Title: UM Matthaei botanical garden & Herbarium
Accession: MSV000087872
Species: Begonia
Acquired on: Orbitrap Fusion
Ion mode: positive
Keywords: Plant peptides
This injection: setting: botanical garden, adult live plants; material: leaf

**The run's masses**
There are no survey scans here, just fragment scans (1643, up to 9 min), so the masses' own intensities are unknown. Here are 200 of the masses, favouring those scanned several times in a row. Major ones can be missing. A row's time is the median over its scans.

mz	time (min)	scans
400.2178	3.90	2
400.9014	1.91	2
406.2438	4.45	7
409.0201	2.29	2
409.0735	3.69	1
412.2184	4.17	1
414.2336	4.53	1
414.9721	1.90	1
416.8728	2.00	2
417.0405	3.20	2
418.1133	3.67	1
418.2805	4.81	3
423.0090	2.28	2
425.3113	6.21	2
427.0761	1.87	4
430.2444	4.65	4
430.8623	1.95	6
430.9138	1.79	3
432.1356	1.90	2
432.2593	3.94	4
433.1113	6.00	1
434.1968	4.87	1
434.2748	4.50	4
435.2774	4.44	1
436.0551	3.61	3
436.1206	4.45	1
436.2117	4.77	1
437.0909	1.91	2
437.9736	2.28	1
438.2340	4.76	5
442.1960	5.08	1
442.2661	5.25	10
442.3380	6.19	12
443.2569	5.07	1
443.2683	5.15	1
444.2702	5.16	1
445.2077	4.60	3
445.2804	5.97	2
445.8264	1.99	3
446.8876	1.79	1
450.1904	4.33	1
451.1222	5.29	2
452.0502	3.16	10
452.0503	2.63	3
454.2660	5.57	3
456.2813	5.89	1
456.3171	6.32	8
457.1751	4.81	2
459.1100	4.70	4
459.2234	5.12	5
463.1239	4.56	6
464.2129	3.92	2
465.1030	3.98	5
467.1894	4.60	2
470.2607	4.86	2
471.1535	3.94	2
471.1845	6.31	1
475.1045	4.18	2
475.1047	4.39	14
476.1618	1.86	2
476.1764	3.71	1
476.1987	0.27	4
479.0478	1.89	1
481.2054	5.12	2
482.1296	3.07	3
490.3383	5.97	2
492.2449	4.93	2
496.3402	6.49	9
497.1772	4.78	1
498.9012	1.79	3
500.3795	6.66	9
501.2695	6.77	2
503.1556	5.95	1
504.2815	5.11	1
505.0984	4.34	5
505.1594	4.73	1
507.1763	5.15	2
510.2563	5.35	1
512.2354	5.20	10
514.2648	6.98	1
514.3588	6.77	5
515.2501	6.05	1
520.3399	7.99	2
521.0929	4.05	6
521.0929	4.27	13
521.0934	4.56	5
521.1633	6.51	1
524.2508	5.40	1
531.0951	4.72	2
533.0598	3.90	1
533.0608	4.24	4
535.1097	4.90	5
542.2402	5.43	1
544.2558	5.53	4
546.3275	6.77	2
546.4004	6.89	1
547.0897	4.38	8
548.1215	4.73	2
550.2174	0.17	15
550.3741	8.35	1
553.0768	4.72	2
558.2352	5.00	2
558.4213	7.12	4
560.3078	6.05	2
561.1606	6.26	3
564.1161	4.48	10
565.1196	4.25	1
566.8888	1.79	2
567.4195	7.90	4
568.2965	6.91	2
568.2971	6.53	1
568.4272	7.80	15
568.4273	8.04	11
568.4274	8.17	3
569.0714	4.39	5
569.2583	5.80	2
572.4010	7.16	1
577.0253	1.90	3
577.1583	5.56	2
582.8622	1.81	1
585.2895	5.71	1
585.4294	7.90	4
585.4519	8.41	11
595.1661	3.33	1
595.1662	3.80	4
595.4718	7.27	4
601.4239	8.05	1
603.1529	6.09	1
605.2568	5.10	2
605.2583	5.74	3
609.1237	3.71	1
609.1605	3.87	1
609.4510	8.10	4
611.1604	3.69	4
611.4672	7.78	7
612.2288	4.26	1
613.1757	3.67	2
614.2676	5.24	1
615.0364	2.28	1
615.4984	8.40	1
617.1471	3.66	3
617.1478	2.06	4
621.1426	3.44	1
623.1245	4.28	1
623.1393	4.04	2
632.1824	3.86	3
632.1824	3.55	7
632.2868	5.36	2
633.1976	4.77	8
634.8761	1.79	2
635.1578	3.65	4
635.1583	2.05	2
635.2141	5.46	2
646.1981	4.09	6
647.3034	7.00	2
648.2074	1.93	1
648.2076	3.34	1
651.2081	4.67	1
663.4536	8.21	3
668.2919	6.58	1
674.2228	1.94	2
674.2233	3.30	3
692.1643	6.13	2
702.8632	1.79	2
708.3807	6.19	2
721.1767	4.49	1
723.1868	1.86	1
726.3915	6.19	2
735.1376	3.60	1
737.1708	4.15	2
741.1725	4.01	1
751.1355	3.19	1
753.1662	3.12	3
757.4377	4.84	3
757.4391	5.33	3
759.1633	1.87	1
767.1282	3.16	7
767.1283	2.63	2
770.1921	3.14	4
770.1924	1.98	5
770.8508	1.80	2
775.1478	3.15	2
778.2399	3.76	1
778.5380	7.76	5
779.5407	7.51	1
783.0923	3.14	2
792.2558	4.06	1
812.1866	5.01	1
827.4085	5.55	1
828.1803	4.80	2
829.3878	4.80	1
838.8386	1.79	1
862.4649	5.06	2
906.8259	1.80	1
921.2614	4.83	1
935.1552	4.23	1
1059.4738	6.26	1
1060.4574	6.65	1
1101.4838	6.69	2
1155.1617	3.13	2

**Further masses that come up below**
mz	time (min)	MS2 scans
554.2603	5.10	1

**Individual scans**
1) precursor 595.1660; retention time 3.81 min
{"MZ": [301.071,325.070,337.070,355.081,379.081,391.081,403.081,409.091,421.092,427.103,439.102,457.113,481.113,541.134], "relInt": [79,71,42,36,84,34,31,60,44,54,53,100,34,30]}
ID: Putatively Vicenin 2 (C27H30O15, [M+H]+): O=c1cc(-c2ccc(O)cc2)oc2c(C3OC(CO)C(O)C(O)C3O)c(O)c(C3OC(CO)C(O)C(O)C3O)c(O)c12.
Fragment ions:
  m/z 325.070 C18H13O6+
  m/z 337.070 C19H13O6+
  m/z 355.081 C19H15O7+
  m/z 427.103 C22H19O9+ (loss of C5H12O6)
  m/z 457.113 C23H21O10+ (loss of C4H10O5)
  m/z 481.113 C25H21O10+
  m/z 541.134 C27H25O12+ (loss of 3 H2O)

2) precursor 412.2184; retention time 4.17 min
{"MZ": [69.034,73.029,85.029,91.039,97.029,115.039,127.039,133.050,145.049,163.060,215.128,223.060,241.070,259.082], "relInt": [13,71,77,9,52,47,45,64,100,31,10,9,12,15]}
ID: [M+NH4]+, C17H30O10, CCC=CCCOC1OC(COC2OCC(O)C(O)C2O)C(O)C(O)C1O, 3-Hexenylvicianoside [level 2] Regioisomers cannot be ruled out by MS2. Compound class: Fatty Acyls.
Fragment ions:
  m/z 69.034 C4H5O+
  m/z 73.029 C3H5O2+
  m/z 85.029 C4H5O2+
  m/z 91.039 C3H7O3+
  m/z 97.029 C5H5O2+
  m/z 115.039 C5H7O3+
  m/z 127.039 C6H7O3+
  m/z 133.050 C5H9O4+
  m/z 145.049 C6H9O4+
  m/z 163.060 C6H11O5+
  m/z 215.128 C11H19O4+ (loss of C6H15NO6)
  m/z 223.060 C11H11O5+

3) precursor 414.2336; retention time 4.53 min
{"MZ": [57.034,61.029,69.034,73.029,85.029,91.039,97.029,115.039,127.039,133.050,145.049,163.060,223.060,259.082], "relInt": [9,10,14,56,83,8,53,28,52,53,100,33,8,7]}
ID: [M+NH4]+ of C17H32O10; a weak lead is hexyl 6-O-pentopyranosylhexopyranoside, CCCCCCOC1OC(COC2OCC(O)C(O)C2O)C(O)C(O)C1O or something close to it. (p = 0.53). Class: Fatty Acyls.
Structure candidates for C17H32O10 [M+NH4]+, most likely first:
  hexyl 6-O-pentopyranosylhexopyranoside, CCCCCCOC1OC(COC2OCC(O)C(O)C2O)C(O)C(O)C1O (0.42)
  1-Hexanol arabinosylglucoside, CCCCCCOC1OC(COC2OC(CO)C(O)C2O)C(O)C(O)C1O (0.09)
  not listed (0.49)
Fragment ions:
  m/z 57.034 C3H5O+
  m/z 61.029 C2H5O2+
  m/z 69.034 C4H5O+
  m/z 73.029 C3H5O2+
  m/z 85.029 C4H5O2+
  m/z 91.039 C3H7O3+
  m/z 97.029 C5H5O2+
  m/z 115.039 C5H7O3+
  m/z 127.039 C6H7O3+
  m/z 133.050 C5H9O4+
  m/z 145.049 C6H9O4+
  m/z 163.060 C6H11O5+
  m/z 223.060 C11H11O5+

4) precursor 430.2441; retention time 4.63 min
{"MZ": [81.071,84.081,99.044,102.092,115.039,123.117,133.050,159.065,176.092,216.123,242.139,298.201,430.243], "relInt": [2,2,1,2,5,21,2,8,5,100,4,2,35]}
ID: [M+H]+ of C21H35NO8, probably COC(=O)CCC(=O)OCCN1C(C)(C)CC(OC(=O)CCC(=O)OC)CC1(C)C. (p = 0.78). Class: Carboxylic acids and derivatives.
Structure candidates for C21H35NO8 [M+H]+, most likely first:
  COC(=O)CCC(=O)OCCN1C(C)(C)CC(OC(=O)CCC(=O)OC)CC1(C)C (0.78)
  not listed (0.22)
Fragment ions:
  m/z 115.039 C5H7O3+ from *C(=O)CCC(=O)OC
  m/z 123.117 C9H15+
  m/z 159.065 C7H11O4+ from *CCOC(=O)CCC(=O)OC
  m/z 176.092 C7H14NO4+
  m/z 216.123 C10H18NO4+
  m/z 430.243 precursor

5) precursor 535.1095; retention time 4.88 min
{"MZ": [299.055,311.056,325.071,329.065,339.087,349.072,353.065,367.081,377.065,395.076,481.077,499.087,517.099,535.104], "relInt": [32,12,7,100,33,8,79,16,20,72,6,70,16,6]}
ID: [M+H]+ of C24H22O14; best candidate, uncertain: O=C(O)CC(=O)OCC1OC(c2c(O)cc3oc(-c4ccc(O)c(O)c4)cc(=O)c3c2O)C(O)C(O)C1O. (p = 0.54). Class: Flavonoids.
Structure candidates for C24H22O14 [M+H]+, most likely first:
  O=C(O)CC(=O)OCC1OC(c2c(O)cc3oc(-c4ccc(O)c(O)c4)cc(=O)c3c2O)C(O)C(O)C1O (0.54)
  not listed (0.46)
Fragment ions:
  m/z 299.055 C16H11O6+
  m/z 311.056 C17H11O6+
  m/z 325.071 C18H13O6+
  m/z 329.065 C17H13O7+
  m/z 339.087 C19H15O6+ (loss of C5H8O8)
  m/z 349.072 C20H13O6+ (loss of C4H10O8)
  m/z 353.065 C19H13O7+ (loss of C5H10O7)
  m/z 367.081 C20H15O7+ (loss of C4H8O7)
  m/z 377.065 C21H13O7+
  m/z 395.076 C21H15O8+ (loss of C3H8O6)
  m/z 481.077 C24H17O11+ (loss of 3 H2O)
  m/z 499.087 C24H19O12+ (loss of 2 H2O)
  m/z 517.099 C24H21O13+ (loss of H2O)
  m/z 535.104 precursor

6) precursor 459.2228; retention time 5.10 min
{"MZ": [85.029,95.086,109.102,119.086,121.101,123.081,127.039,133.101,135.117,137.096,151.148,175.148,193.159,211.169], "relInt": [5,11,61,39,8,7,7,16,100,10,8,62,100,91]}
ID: [M+H]+ of C22H34O10; a weak lead is CC1=CC(=O)CC(C)(C)C1CCC(C)OC1OC(COC(=O)CC(=O)O)C(O)C(O)C1O or something close to it. (p = 0.70). Class: Fatty Acyls.
Fragment ions:
  m/z 85.029 C4H5O2+
  m/z 95.086 C7H11+
  m/z 109.102 C8H13+
  m/z 119.086 C9H11+
  m/z 121.101 C9H13+
  m/z 123.081 C8H11O+
  m/z 127.039 C6H7O3+
  m/z 133.101 C10H13+
  m/z 135.117 C10H15+
  m/z 137.096 C9H13O+
  m/z 151.148 C11H19+
  m/z 175.148 C13H19+
  m/z 193.159 C13H21O+
  m/z 211.169 C13H23O2+

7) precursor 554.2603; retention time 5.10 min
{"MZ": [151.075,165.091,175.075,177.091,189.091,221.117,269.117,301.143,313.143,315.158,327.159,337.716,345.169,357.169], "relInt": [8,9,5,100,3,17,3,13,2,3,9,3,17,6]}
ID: [M+NH4]+ of C27H36O11; a weak lead is COc1ccc(C2Oc3c(OC)cc(CCCO)cc3C2COC2OC(CO)C(O)C(O)C2O)cc1OC or something close to it. (p = 0.51).
Fragment ions:
  m/z 151.075 C9H11O2+
  m/z 165.091 C10H13O2+
  m/z 175.075 C11H11O2+
  m/z 177.091 C11H13O2+
  m/z 221.117 C13H17O3+
  m/z 301.143 C18H21O4+
  m/z 327.159 C20H23O4+
  m/z 345.169 C20H25O5+
  m/z 357.169 C21H25O5+ (loss of C6H15NO6)

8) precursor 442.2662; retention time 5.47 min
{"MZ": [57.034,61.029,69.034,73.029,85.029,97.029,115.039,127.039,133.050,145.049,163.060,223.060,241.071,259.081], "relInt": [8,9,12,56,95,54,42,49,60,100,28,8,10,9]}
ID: 2-octoxy-6-[[(2S,3R,4S,5R)-3,4,5-trihydroxyoxan-2-yl]oxymethyl]oxane-3,4,5-triol, C19H36O10, [M+NH4]+, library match (level 2). SMILES CCCCCCCCOC1OC(COC2OCC(O)C(O)C2O)C(O)C(O)C1O Isomers are not excluded.
Fragment ions:
  m/z 57.034 C3H5O+
  m/z 61.029 C2H5O2+
  m/z 69.034 C4H5O+
  m/z 73.029 C3H5O2+
  m/z 85.029 C4H5O2+
  m/z 97.029 C5H5O2+
  m/z 115.039 C5H7O3+
  m/z 127.039 C6H7O3+
  m/z 133.050 C5H9O4+
  m/z 145.049 C6H9O4+
  m/z 163.060 C6H11O5+
  m/z 223.060 C11H11O5+
  m/z 241.071 C11H13O6+

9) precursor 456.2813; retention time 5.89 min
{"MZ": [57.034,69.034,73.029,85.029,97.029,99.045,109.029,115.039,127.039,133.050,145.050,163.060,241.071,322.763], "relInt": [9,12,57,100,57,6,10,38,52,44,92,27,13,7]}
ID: [M+NH4]+ of C20H38O10; a weak lead is CCCCCCCCOC1OC(COC2OC(C)C(O)C(O)C2O)C(O)C(O)C1O or something close to it. (p = 0.52).
Fragment ions:
  m/z 57.034 C3H5O+
  m/z 69.034 C4H5O+
  m/z 73.029 C3H5O2+
  m/z 85.029 C4H5O2+
  m/z 97.029 C5H5O2+
  m/z 99.045 C5H7O2+
  m/z 109.029 C6H5O2+
  m/z 115.039 C5H7O3+
  m/z 127.039 C6H7O3+
  m/z 133.050 C5H9O4+
  m/z 145.050 C6H9O4+
  m/z 163.060 C6H11O5+
  m/z 241.071 C11H13O6+

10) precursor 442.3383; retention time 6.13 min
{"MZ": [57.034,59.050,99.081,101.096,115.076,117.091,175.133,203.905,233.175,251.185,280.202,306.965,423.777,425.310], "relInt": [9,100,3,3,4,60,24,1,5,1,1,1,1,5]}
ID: [M+NH4]+ of C21H44O8, probably PPG (7), CC(O)COC(C)COC(C)COC(C)COC(C)COC(C)COC(C)CO. (p = 0.86). Class: Organooxygen compounds.
Structure candidates for C21H44O8 [M+NH4]+, most likely first:
  PPG (7), CC(O)COC(C)COC(C)COC(C)COC(C)COC(C)COC(C)CO (0.86)
  CC(O)COCC(C)OCC(C)OCC(C)OCC(C)OCC(C)OCC(C)O (0.03)
  not listed (0.11)
Fragment ions:
  m/z 57.034 C3H5O+
  m/z 59.050 C3H7O+
  m/z 115.076 C6H11O2+
  m/z 117.091 C6H13O2+
  m/z 175.133 C9H19O3+
  m/z 233.175 C12H25O4+
  m/z 425.310 C21H45O8+ (loss of NH3)

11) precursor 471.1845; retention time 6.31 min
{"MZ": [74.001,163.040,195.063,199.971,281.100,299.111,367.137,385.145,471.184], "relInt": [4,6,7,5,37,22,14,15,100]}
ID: [M+Na]+ of C20H32O11, probably CC(O)CC(=O)OC(C)CC(=O)OC(C)CC(=O)OC(C)CC(=O)OC(C)CC(=O)O. (p = 0.76). Class: Carboxylic acids and derivatives.
Structure candidates for C20H32O11 [M+Na]+, most likely first:
  CC(O)CC(=O)OC(C)CC(=O)OC(C)CC(=O)OC(C)CC(=O)OC(C)CC(=O)O (0.76)
  not listed (0.24)
Fragment ions:
  m/z 163.040 C9H7O3+
  m/z 195.063 C8H12NaO4+
  m/z 281.100 C12H18NaO6+ (loss of C8H14O5)
  m/z 299.111 C12H20NaO7+ (loss of C8H12O4)
  m/z 367.137 C16H24NaO8+ (loss of C4H8O3)
  m/z 471.184 precursor

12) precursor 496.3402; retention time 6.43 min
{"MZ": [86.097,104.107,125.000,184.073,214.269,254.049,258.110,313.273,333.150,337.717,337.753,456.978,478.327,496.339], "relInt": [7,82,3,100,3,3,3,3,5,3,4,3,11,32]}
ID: [M+H]+ of LPC 16:0, C24H50NO7P (rule-based lipid annotation).
Fragment ions:
  m/z 86.097 C5H12N+
  m/z 104.107 C5H14NO+
  m/z 184.073 C5H15NO4P+
  m/z 496.339 precursor

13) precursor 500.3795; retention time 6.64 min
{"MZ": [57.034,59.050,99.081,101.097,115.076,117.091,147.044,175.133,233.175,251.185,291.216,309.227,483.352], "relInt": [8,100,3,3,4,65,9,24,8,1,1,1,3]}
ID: [M+NH4]+ of C24H50O9, probably PPG (8), CC(O)COC(C)COC(C)COC(C)COC(C)COC(C)COC(C)COC(C)CO. (p = 0.72). Class: Organooxygen compounds.
Structure candidates for C24H50O9 [M+NH4]+, most likely first:
  PPG (8), CC(O)COC(C)COC(C)COC(C)COC(C)COC(C)COC(C)COC(C)CO (0.72)
  CC(O)COC(C)COC(C)COC(C)COCC(C)OCC(C)OCC(C)OCC(C)O (0.06)
  not listed (0.22)
Fragment ions:
  m/z 57.034 C3H5O+
  m/z 59.050 C3H7O+
  m/z 117.091 C6H13O2+
  m/z 147.044 C9H7O2+
  m/z 175.133 C9H19O3+
  m/z 233.175 C12H25O4+

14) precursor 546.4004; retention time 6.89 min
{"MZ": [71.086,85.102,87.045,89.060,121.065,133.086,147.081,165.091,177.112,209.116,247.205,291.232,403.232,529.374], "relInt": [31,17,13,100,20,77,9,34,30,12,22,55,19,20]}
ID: [M+NH4]+ of C29H52O8; a weak lead is CCCCCCCCCc1ccc(OCCOCCOCCOCCOCCOCCOCCO)cc1 or something close to it. (p = 0.52).
Structure candidates for C29H52O8 [M+NH4]+, most likely first:
  CCCCCCCCCc1ccc(OCCOCCOCCOCCOCCOCCOCCO)cc1 (0.22)
  CCCCCCC(C)(C)c1ccc(OCCOCCOCCOCCOCCOCCOCCO)cc1 (0.18)
  not listed (0.60)
Fragment ions:
  m/z 71.086 C5H11+
  m/z 85.102 C6H13+
  m/z 87.045 C4H7O2+
  m/z 121.065 C8H9O+
  m/z 147.081 C10H11O+
  m/z 165.091 C10H13O2+
  m/z 247.205 C17H27O+
  m/z 291.232 C19H31O2+
  m/z 403.232 C20H35O8+ (loss of C9H21N)
  m/z 529.374 C29H53O8+ (loss of NH3)

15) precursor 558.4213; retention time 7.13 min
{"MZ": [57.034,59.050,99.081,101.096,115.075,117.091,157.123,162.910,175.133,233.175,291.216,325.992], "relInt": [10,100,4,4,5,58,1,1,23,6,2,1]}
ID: PPG (9), CC(O)COC(C)COC(C)COC(C)COC(C)COC(C)COC(C)COC(C)COC(C)CO; C27H56O10, [M+NH4]+. No standard was run. (p = 0.97). Class: Organooxygen compounds.
Structure candidates for C27H56O10 [M+NH4]+, most likely first:
  PPG (9), CC(O)COC(C)COC(C)COC(C)COC(C)COC(C)COC(C)COC(C)COC(C)CO (0.97)
  not listed (0.03)
Fragment ions:
  m/z 57.034 C3H5O+
  m/z 59.050 C3H7O+
  m/z 115.075 C6H11O2+
  m/z 117.091 C6H13O2+
  m/z 175.133 C9H19O3+
  m/z 233.175 C12H25O4+

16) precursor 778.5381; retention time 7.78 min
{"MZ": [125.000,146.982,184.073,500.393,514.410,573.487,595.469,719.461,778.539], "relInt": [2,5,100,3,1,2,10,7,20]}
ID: [M+H]+ of PC 36:6, C44H76NO8P. (p = 0.97).
Fragment ions:
  m/z 184.073 C5H15NO4P+
  m/z 595.469 C32H68O7P+ (loss of C12H9NO)
  m/z 778.539 precursor

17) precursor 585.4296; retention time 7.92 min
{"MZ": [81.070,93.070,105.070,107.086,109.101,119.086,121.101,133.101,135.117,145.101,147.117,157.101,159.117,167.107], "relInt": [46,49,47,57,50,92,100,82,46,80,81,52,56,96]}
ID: Formula C40H56O3, ion [M+H]+. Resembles Antheraxanthin (CC(C=CC=C(C)C=CC1=C(C)CC(O)CC1(C)C)=CC=CC=C(C)C=CC=C(C)C=CC12OC1(C)CC(O)CC2(C)C) but not peak for peak; possibly an isomer. Belongs to Lipids and lipid-like molecules / Prenol lipids.
Fragment ions:
  m/z 93.070 C7H9+
  m/z 105.070 C8H9+
  m/z 107.086 C8H11+
  m/z 109.101 C8H13+
  m/z 119.086 C9H11+
  m/z 121.101 C9H13+
  m/z 133.101 C10H13+
  m/z 135.117 C10H15+
  m/z 145.101 C11H13+
  m/z 147.117 C11H15+
  m/z 157.101 C12H13+
  m/z 159.117 C12H15+

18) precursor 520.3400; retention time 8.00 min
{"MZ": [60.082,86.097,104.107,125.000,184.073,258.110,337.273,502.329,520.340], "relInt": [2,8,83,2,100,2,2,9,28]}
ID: Level 3: LPC 18:2 | C26H50NO7P | [M+H]+.
Fragment ions:
  m/z 86.097 C5H12N+
  m/z 104.107 C5H14NO+
  m/z 184.073 C5H15NO4P+
  m/z 502.329 C26H49NO6P+ (loss of H2O)
  m/z 520.340 precursor

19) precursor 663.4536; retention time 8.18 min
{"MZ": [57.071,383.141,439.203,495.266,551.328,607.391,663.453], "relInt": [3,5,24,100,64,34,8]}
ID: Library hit: Tris(2,4-di-tert-butylphenyl)phosphate; C42H63O4P; [M+H]+; CC(C)(C)c1ccc(OP(=O)(Oc2ccc(C(C)(C)C)cc2C(C)(C)C)Oc2ccc(C(C)(C)C)cc2C(C)(C)C)c(C(C)(C)C)c1.
Fragment ions:
  m/z 383.141 C22H24O4P+
  m/z 439.203 C26H32O4P+
  m/z 495.266 C30H40O4P+ (loss of C12H24)
  m/z 551.328 C34H48O4P+ (loss of C8H16)
  m/z 607.391 C38H56O4P+ (loss of C4H8)
  m/z 663.453 precursor

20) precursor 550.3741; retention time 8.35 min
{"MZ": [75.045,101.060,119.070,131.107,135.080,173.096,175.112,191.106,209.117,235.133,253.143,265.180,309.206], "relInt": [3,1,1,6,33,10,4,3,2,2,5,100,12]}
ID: [M+NH4]+ of C31H48O7; best candidate, uncertain: CCCCOCCOCC(O)COc1ccc(C(C)(C)c2ccc(OCC(O)COCCCC)cc2)cc1. (p = 0.65). Class: Benzene and substituted derivatives.
Structure candidates for C31H48O7 [M+NH4]+, most likely first:
  CCCCOCCOCC(O)COc1ccc(C(C)(C)c2ccc(OCC(O)COCCCC)cc2)cc1 (0.65)
  CC(C)COCCOCC(O)COc1ccc(C(C)(C)c2ccc(OCC(O)COCC(C)C)cc2)cc1 (in silico) (0.03)
  not listed (0.32)
Fragment ions:
  m/z 131.107 C7H15O2+
  m/z 135.080 C9H11O+
  m/z 173.096 C12H13O+
  m/z 253.143 C14H21O4+
  m/z 265.180 C16H25O3+
  m/z 309.206 C18H29O4+

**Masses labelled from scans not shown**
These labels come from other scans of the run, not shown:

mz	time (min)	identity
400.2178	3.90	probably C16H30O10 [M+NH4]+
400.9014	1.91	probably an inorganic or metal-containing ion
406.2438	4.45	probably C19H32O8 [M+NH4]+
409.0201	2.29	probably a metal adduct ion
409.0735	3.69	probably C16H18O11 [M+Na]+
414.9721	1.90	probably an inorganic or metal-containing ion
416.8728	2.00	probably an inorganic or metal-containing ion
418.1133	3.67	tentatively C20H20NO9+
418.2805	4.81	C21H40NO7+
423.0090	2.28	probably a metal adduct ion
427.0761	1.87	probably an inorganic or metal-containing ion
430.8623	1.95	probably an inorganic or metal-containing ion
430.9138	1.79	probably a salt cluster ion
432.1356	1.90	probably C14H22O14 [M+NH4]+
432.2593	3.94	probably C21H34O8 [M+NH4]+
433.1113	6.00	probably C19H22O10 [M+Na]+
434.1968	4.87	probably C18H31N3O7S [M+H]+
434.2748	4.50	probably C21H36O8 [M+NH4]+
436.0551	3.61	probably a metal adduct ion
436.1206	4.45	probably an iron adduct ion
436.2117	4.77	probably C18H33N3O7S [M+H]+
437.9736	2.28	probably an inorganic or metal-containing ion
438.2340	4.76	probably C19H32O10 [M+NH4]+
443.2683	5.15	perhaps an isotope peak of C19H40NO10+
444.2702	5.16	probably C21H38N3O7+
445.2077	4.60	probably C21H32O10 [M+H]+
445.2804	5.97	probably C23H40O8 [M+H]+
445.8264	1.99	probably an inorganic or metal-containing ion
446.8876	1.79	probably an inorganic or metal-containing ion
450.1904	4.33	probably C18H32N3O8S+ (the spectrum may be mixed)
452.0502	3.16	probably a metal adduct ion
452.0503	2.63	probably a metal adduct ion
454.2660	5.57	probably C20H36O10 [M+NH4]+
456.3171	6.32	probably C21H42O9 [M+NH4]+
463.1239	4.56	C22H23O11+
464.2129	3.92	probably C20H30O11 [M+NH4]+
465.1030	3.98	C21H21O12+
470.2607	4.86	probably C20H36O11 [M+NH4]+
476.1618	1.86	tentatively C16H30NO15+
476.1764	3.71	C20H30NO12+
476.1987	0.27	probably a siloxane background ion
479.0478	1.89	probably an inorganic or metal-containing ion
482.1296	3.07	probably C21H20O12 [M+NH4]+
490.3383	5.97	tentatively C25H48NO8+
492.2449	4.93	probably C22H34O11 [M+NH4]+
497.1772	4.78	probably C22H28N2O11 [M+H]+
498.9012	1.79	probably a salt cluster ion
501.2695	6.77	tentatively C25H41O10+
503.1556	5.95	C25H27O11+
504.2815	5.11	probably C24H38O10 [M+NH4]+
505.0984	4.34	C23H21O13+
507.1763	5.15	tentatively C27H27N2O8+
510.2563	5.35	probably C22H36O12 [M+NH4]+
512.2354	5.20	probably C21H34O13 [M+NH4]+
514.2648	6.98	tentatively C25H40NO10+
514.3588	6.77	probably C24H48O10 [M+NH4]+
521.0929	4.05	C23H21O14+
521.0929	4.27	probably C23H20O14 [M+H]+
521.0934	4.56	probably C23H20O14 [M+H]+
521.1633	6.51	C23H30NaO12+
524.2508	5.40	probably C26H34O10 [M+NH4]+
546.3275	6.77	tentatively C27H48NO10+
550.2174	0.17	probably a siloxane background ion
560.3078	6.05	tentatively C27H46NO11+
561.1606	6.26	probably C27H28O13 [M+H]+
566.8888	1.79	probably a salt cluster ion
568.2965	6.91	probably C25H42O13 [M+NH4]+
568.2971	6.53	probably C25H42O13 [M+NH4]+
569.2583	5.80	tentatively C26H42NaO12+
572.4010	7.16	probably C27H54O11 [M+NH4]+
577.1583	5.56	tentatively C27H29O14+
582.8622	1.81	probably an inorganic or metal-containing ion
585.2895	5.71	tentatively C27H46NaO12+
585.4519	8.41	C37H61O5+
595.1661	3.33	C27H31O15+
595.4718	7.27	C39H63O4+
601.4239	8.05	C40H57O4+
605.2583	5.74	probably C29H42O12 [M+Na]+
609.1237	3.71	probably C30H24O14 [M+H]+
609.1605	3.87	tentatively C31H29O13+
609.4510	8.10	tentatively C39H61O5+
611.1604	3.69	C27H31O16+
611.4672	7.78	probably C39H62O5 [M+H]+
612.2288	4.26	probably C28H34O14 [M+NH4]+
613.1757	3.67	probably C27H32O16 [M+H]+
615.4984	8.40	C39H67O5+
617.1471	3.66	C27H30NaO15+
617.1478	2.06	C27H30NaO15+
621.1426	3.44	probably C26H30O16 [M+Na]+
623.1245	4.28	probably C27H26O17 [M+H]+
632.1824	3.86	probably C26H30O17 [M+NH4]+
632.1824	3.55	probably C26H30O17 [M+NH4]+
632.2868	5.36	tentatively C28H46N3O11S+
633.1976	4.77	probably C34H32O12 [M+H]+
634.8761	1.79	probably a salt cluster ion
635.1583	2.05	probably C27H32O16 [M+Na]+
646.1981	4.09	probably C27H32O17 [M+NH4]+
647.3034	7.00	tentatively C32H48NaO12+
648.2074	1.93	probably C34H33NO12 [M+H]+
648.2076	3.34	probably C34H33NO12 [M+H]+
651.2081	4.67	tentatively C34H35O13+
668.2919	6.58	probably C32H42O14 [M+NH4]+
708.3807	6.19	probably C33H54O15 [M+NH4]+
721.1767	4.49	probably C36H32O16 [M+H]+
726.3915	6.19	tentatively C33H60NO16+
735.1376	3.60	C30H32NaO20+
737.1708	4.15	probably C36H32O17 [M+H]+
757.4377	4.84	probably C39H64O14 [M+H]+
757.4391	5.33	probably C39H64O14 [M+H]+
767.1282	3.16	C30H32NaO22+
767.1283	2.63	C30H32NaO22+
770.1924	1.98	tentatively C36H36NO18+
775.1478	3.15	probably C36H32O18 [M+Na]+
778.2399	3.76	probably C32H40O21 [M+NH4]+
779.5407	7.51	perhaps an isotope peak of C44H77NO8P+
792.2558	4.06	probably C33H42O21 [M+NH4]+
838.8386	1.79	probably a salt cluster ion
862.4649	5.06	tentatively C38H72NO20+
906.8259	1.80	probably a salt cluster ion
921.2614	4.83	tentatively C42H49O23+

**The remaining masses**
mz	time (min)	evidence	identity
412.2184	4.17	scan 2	putatively 3-Hexenylvicianoside or an isomer, C17H30O10 [M+NH4]+
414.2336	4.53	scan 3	tentatively hexyl 6-O-pentopyranosylhexopyranoside or an isomer, C17H32O10 [M+NH4]+
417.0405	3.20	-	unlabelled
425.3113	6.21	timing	probably [M+H]+ of the molecule that gives 442.3380 (likely PPG (7)), usually a lab contaminant
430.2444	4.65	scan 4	likely COC(=O)CCC(=O)OCCN1C(C)(C)CC(OC(=O)CCC(=O)OC)CC1(C)C, C21H35NO8 [M+H]+, usually a lab contaminant
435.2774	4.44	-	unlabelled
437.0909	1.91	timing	probably [M+Na]+ of the molecule that gives 432.1356 (C14H22O14)
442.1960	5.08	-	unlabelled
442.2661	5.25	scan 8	putatively 2-octoxy-6-[[(2S,3R,4S,5R)-3,4,5-trihydroxyoxan-2-yl]oxymethyl]oxane-3,4,5-triol or an isomer, C19H36O10 [M+NH4]+
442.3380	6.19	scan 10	likely PPG (7), C21H44O8 [M+NH4]+, usually a lab contaminant
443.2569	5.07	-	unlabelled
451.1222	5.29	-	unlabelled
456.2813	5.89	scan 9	tentatively CCCCCCCCOC1OC(COC2OC(C)C(O)C(O)C2O)C(O)C(O)C1O or an isomer, C20H38O10 [M+NH4]+
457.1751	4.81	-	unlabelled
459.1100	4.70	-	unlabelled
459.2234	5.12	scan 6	tentatively CC1=CC(=O)CC(C)(C)C1CCC(C)OC1OC(COC(=O)CC(=O)O)C(O)C(O)C1O or an isomer, C22H34O10 [M+H]+
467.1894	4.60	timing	probably [M+Na]+ of the molecule that gives 445.2077 (C21H32O10)
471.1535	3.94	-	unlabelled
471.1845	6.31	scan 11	likely CC(O)CC(=O)OC(C)CC(=O)OC(C)CC(=O)OC(C)CC(=O)OC(C)CC(=O)O, C20H32O11 [M+Na]+
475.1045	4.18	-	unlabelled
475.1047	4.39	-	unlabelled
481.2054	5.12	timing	probably [M+Na]+ of the molecule that gives 459.2234 (C22H34O10)
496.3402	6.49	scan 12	LPC 16:0, C24H50NO7P [M+H]+
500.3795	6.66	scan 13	likely PPG (8), C24H50O9 [M+NH4]+, usually a lab contaminant
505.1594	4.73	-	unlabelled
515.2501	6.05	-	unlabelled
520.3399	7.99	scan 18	LPC 18:2, C26H50NO7P [M+H]+
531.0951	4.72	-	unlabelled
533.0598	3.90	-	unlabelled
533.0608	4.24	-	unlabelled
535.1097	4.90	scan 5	tentatively O=C(O)CC(=O)OCC1OC(c2c(O)cc3oc(-c4ccc(O)c(O)c4)cc(=O)c3c2O)C(O)C(O)C1O, C24H22O14 [M+H]+
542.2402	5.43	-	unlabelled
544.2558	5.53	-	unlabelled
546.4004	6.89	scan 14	tentatively CCCCCCCCCc1ccc(OCCOCCOCCOCCOCCOCCOCCO)cc1 or an isomer, C29H52O8 [M+NH4]+, usually a lab contaminant
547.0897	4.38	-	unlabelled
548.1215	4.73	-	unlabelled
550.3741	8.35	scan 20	tentatively CCCCOCCOCC(O)COc1ccc(C(C)(C)c2ccc(OCC(O)COCCCC)cc2)cc1, C31H48O7 [M+NH4]+, usually a lab contaminant
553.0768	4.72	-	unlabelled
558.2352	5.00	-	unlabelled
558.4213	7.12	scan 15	PPG (9), C27H56O10 [M+NH4]+, usually a lab contaminant
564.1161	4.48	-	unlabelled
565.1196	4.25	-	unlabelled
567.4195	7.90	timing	probably [M+H-H2O]+ of the molecule that gives 585.4294 (tentatively Antheraxanthin or an isomer)
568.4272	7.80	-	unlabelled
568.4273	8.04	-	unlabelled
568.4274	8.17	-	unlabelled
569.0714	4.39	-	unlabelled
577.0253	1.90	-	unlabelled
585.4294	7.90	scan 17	tentatively Antheraxanthin or an isomer, C40H56O3 [M+H]+
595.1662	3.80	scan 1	putatively Vicenin 2, C27H30O15 [M+H]+
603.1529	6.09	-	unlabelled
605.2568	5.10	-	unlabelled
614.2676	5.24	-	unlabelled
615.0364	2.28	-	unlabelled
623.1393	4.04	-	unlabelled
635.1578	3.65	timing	probably [M+Na]+ of the molecule that gives 613.1757 (C27H32O16)
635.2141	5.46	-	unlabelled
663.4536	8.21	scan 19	putatively Tris(2,4-di-tert-butylphenyl)phosphate, C42H63O4P [M+H]+, usually a lab contaminant
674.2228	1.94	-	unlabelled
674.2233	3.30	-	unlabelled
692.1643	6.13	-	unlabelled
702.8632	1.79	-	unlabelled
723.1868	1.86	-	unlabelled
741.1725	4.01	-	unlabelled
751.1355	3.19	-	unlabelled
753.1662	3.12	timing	probably [M+H]+ of the molecule that gives 775.1478 (C36H32O18)
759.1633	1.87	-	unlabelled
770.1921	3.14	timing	probably [M+NH4]+ of the molecule that gives 775.1478 (C36H32O18)
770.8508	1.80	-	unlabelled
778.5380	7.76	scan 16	PC 36:6, C44H76NO8P [M+H]+
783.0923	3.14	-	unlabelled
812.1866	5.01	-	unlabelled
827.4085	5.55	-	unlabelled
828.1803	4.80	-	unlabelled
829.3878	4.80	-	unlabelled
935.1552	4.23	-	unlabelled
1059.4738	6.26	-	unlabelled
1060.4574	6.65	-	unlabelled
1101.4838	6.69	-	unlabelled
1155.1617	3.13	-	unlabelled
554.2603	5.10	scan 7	tentatively COc1ccc(C2Oc3c(OC)cc(CCCO)cc3C2COC2OC(CO)C(O)C(O)C2O)cc1OC or an isomer, C27H36O11 [M+NH4]+

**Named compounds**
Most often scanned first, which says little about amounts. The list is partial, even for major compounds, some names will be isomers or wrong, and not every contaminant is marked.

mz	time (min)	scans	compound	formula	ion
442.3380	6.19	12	likely PPG (7), usually a lab contaminant	C21H44O8	[M+NH4]+
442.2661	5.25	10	putatively 2-octoxy-6-[[(2S,3R,4S,5R)-3,4,5-trihydroxyoxan-2-yl]oxymethyl]oxane-3,4,5-triol or an isomer	C19H36O10	[M+NH4]+
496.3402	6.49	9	LPC 16:0	C24H50NO7P	[M+H]+
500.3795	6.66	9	likely PPG (8), usually a lab contaminant	C24H50O9	[M+NH4]+
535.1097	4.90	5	tentatively O=C(O)CC(=O)OCC1OC(c2c(O)cc3oc(-c4ccc(O)c(O)c4)cc(=O)c3c2O)C(O)C(O)C1O	C24H22O14	[M+H]+
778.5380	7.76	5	PC 36:6	C44H76NO8P	[M+H]+
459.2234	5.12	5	tentatively CC1=CC(=O)CC(C)(C)C1CCC(C)OC1OC(COC(=O)CC(=O)O)C(O)C(O)C1O or an isomer	C22H34O10	[M+H]+
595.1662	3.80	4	putatively Vicenin 2	C27H30O15	[M+H]+
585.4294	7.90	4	tentatively Antheraxanthin or an isomer	C40H56O3	[M+H]+
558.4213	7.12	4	PPG (9), usually a lab contaminant	C27H56O10	[M+NH4]+
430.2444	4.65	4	likely COC(=O)CCC(=O)OCCN1C(C)(C)CC(OC(=O)CCC(=O)OC)CC1(C)C, usually a lab contaminant	C21H35NO8	[M+H]+
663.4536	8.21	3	putatively Tris(2,4-di-tert-butylphenyl)phosphate, usually a lab contaminant	C42H63O4P	[M+H]+
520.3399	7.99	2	LPC 18:2	C26H50NO7P	[M+H]+
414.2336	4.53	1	tentatively hexyl 6-O-pentopyranosylhexopyranoside or an isomer	C17H32O10	[M+NH4]+
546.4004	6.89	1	tentatively CCCCCCCCCc1ccc(OCCOCCOCCOCCOCCOCCOCCO)cc1 or an isomer, usually a lab contaminant	C29H52O8	[M+NH4]+
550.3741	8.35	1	tentatively CCCCOCCOCC(O)COc1ccc(C(C)(C)c2ccc(OCC(O)COCCCC)cc2)cc1, usually a lab contaminant	C31H48O7	[M+NH4]+
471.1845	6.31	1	likely CC(O)CC(=O)OC(C)CC(=O)OC(C)CC(=O)OC(C)CC(=O)OC(C)CC(=O)O	C20H32O11	[M+Na]+
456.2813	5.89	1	tentatively CCCCCCCCOC1OC(COC2OC(C)C(O)C(O)C2O)C(O)C(O)C1O or an isomer	C20H38O10	[M+NH4]+
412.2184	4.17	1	putatively 3-Hexenylvicianoside or an isomer	C17H30O10	[M+NH4]+
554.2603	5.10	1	tentatively COc1ccc(C2Oc3c(OC)cc(CCCO)cc3C2COC2OC(CO)C(O)C(O)C2O)cc1OC or an isomer	C27H36O11	[M+NH4]+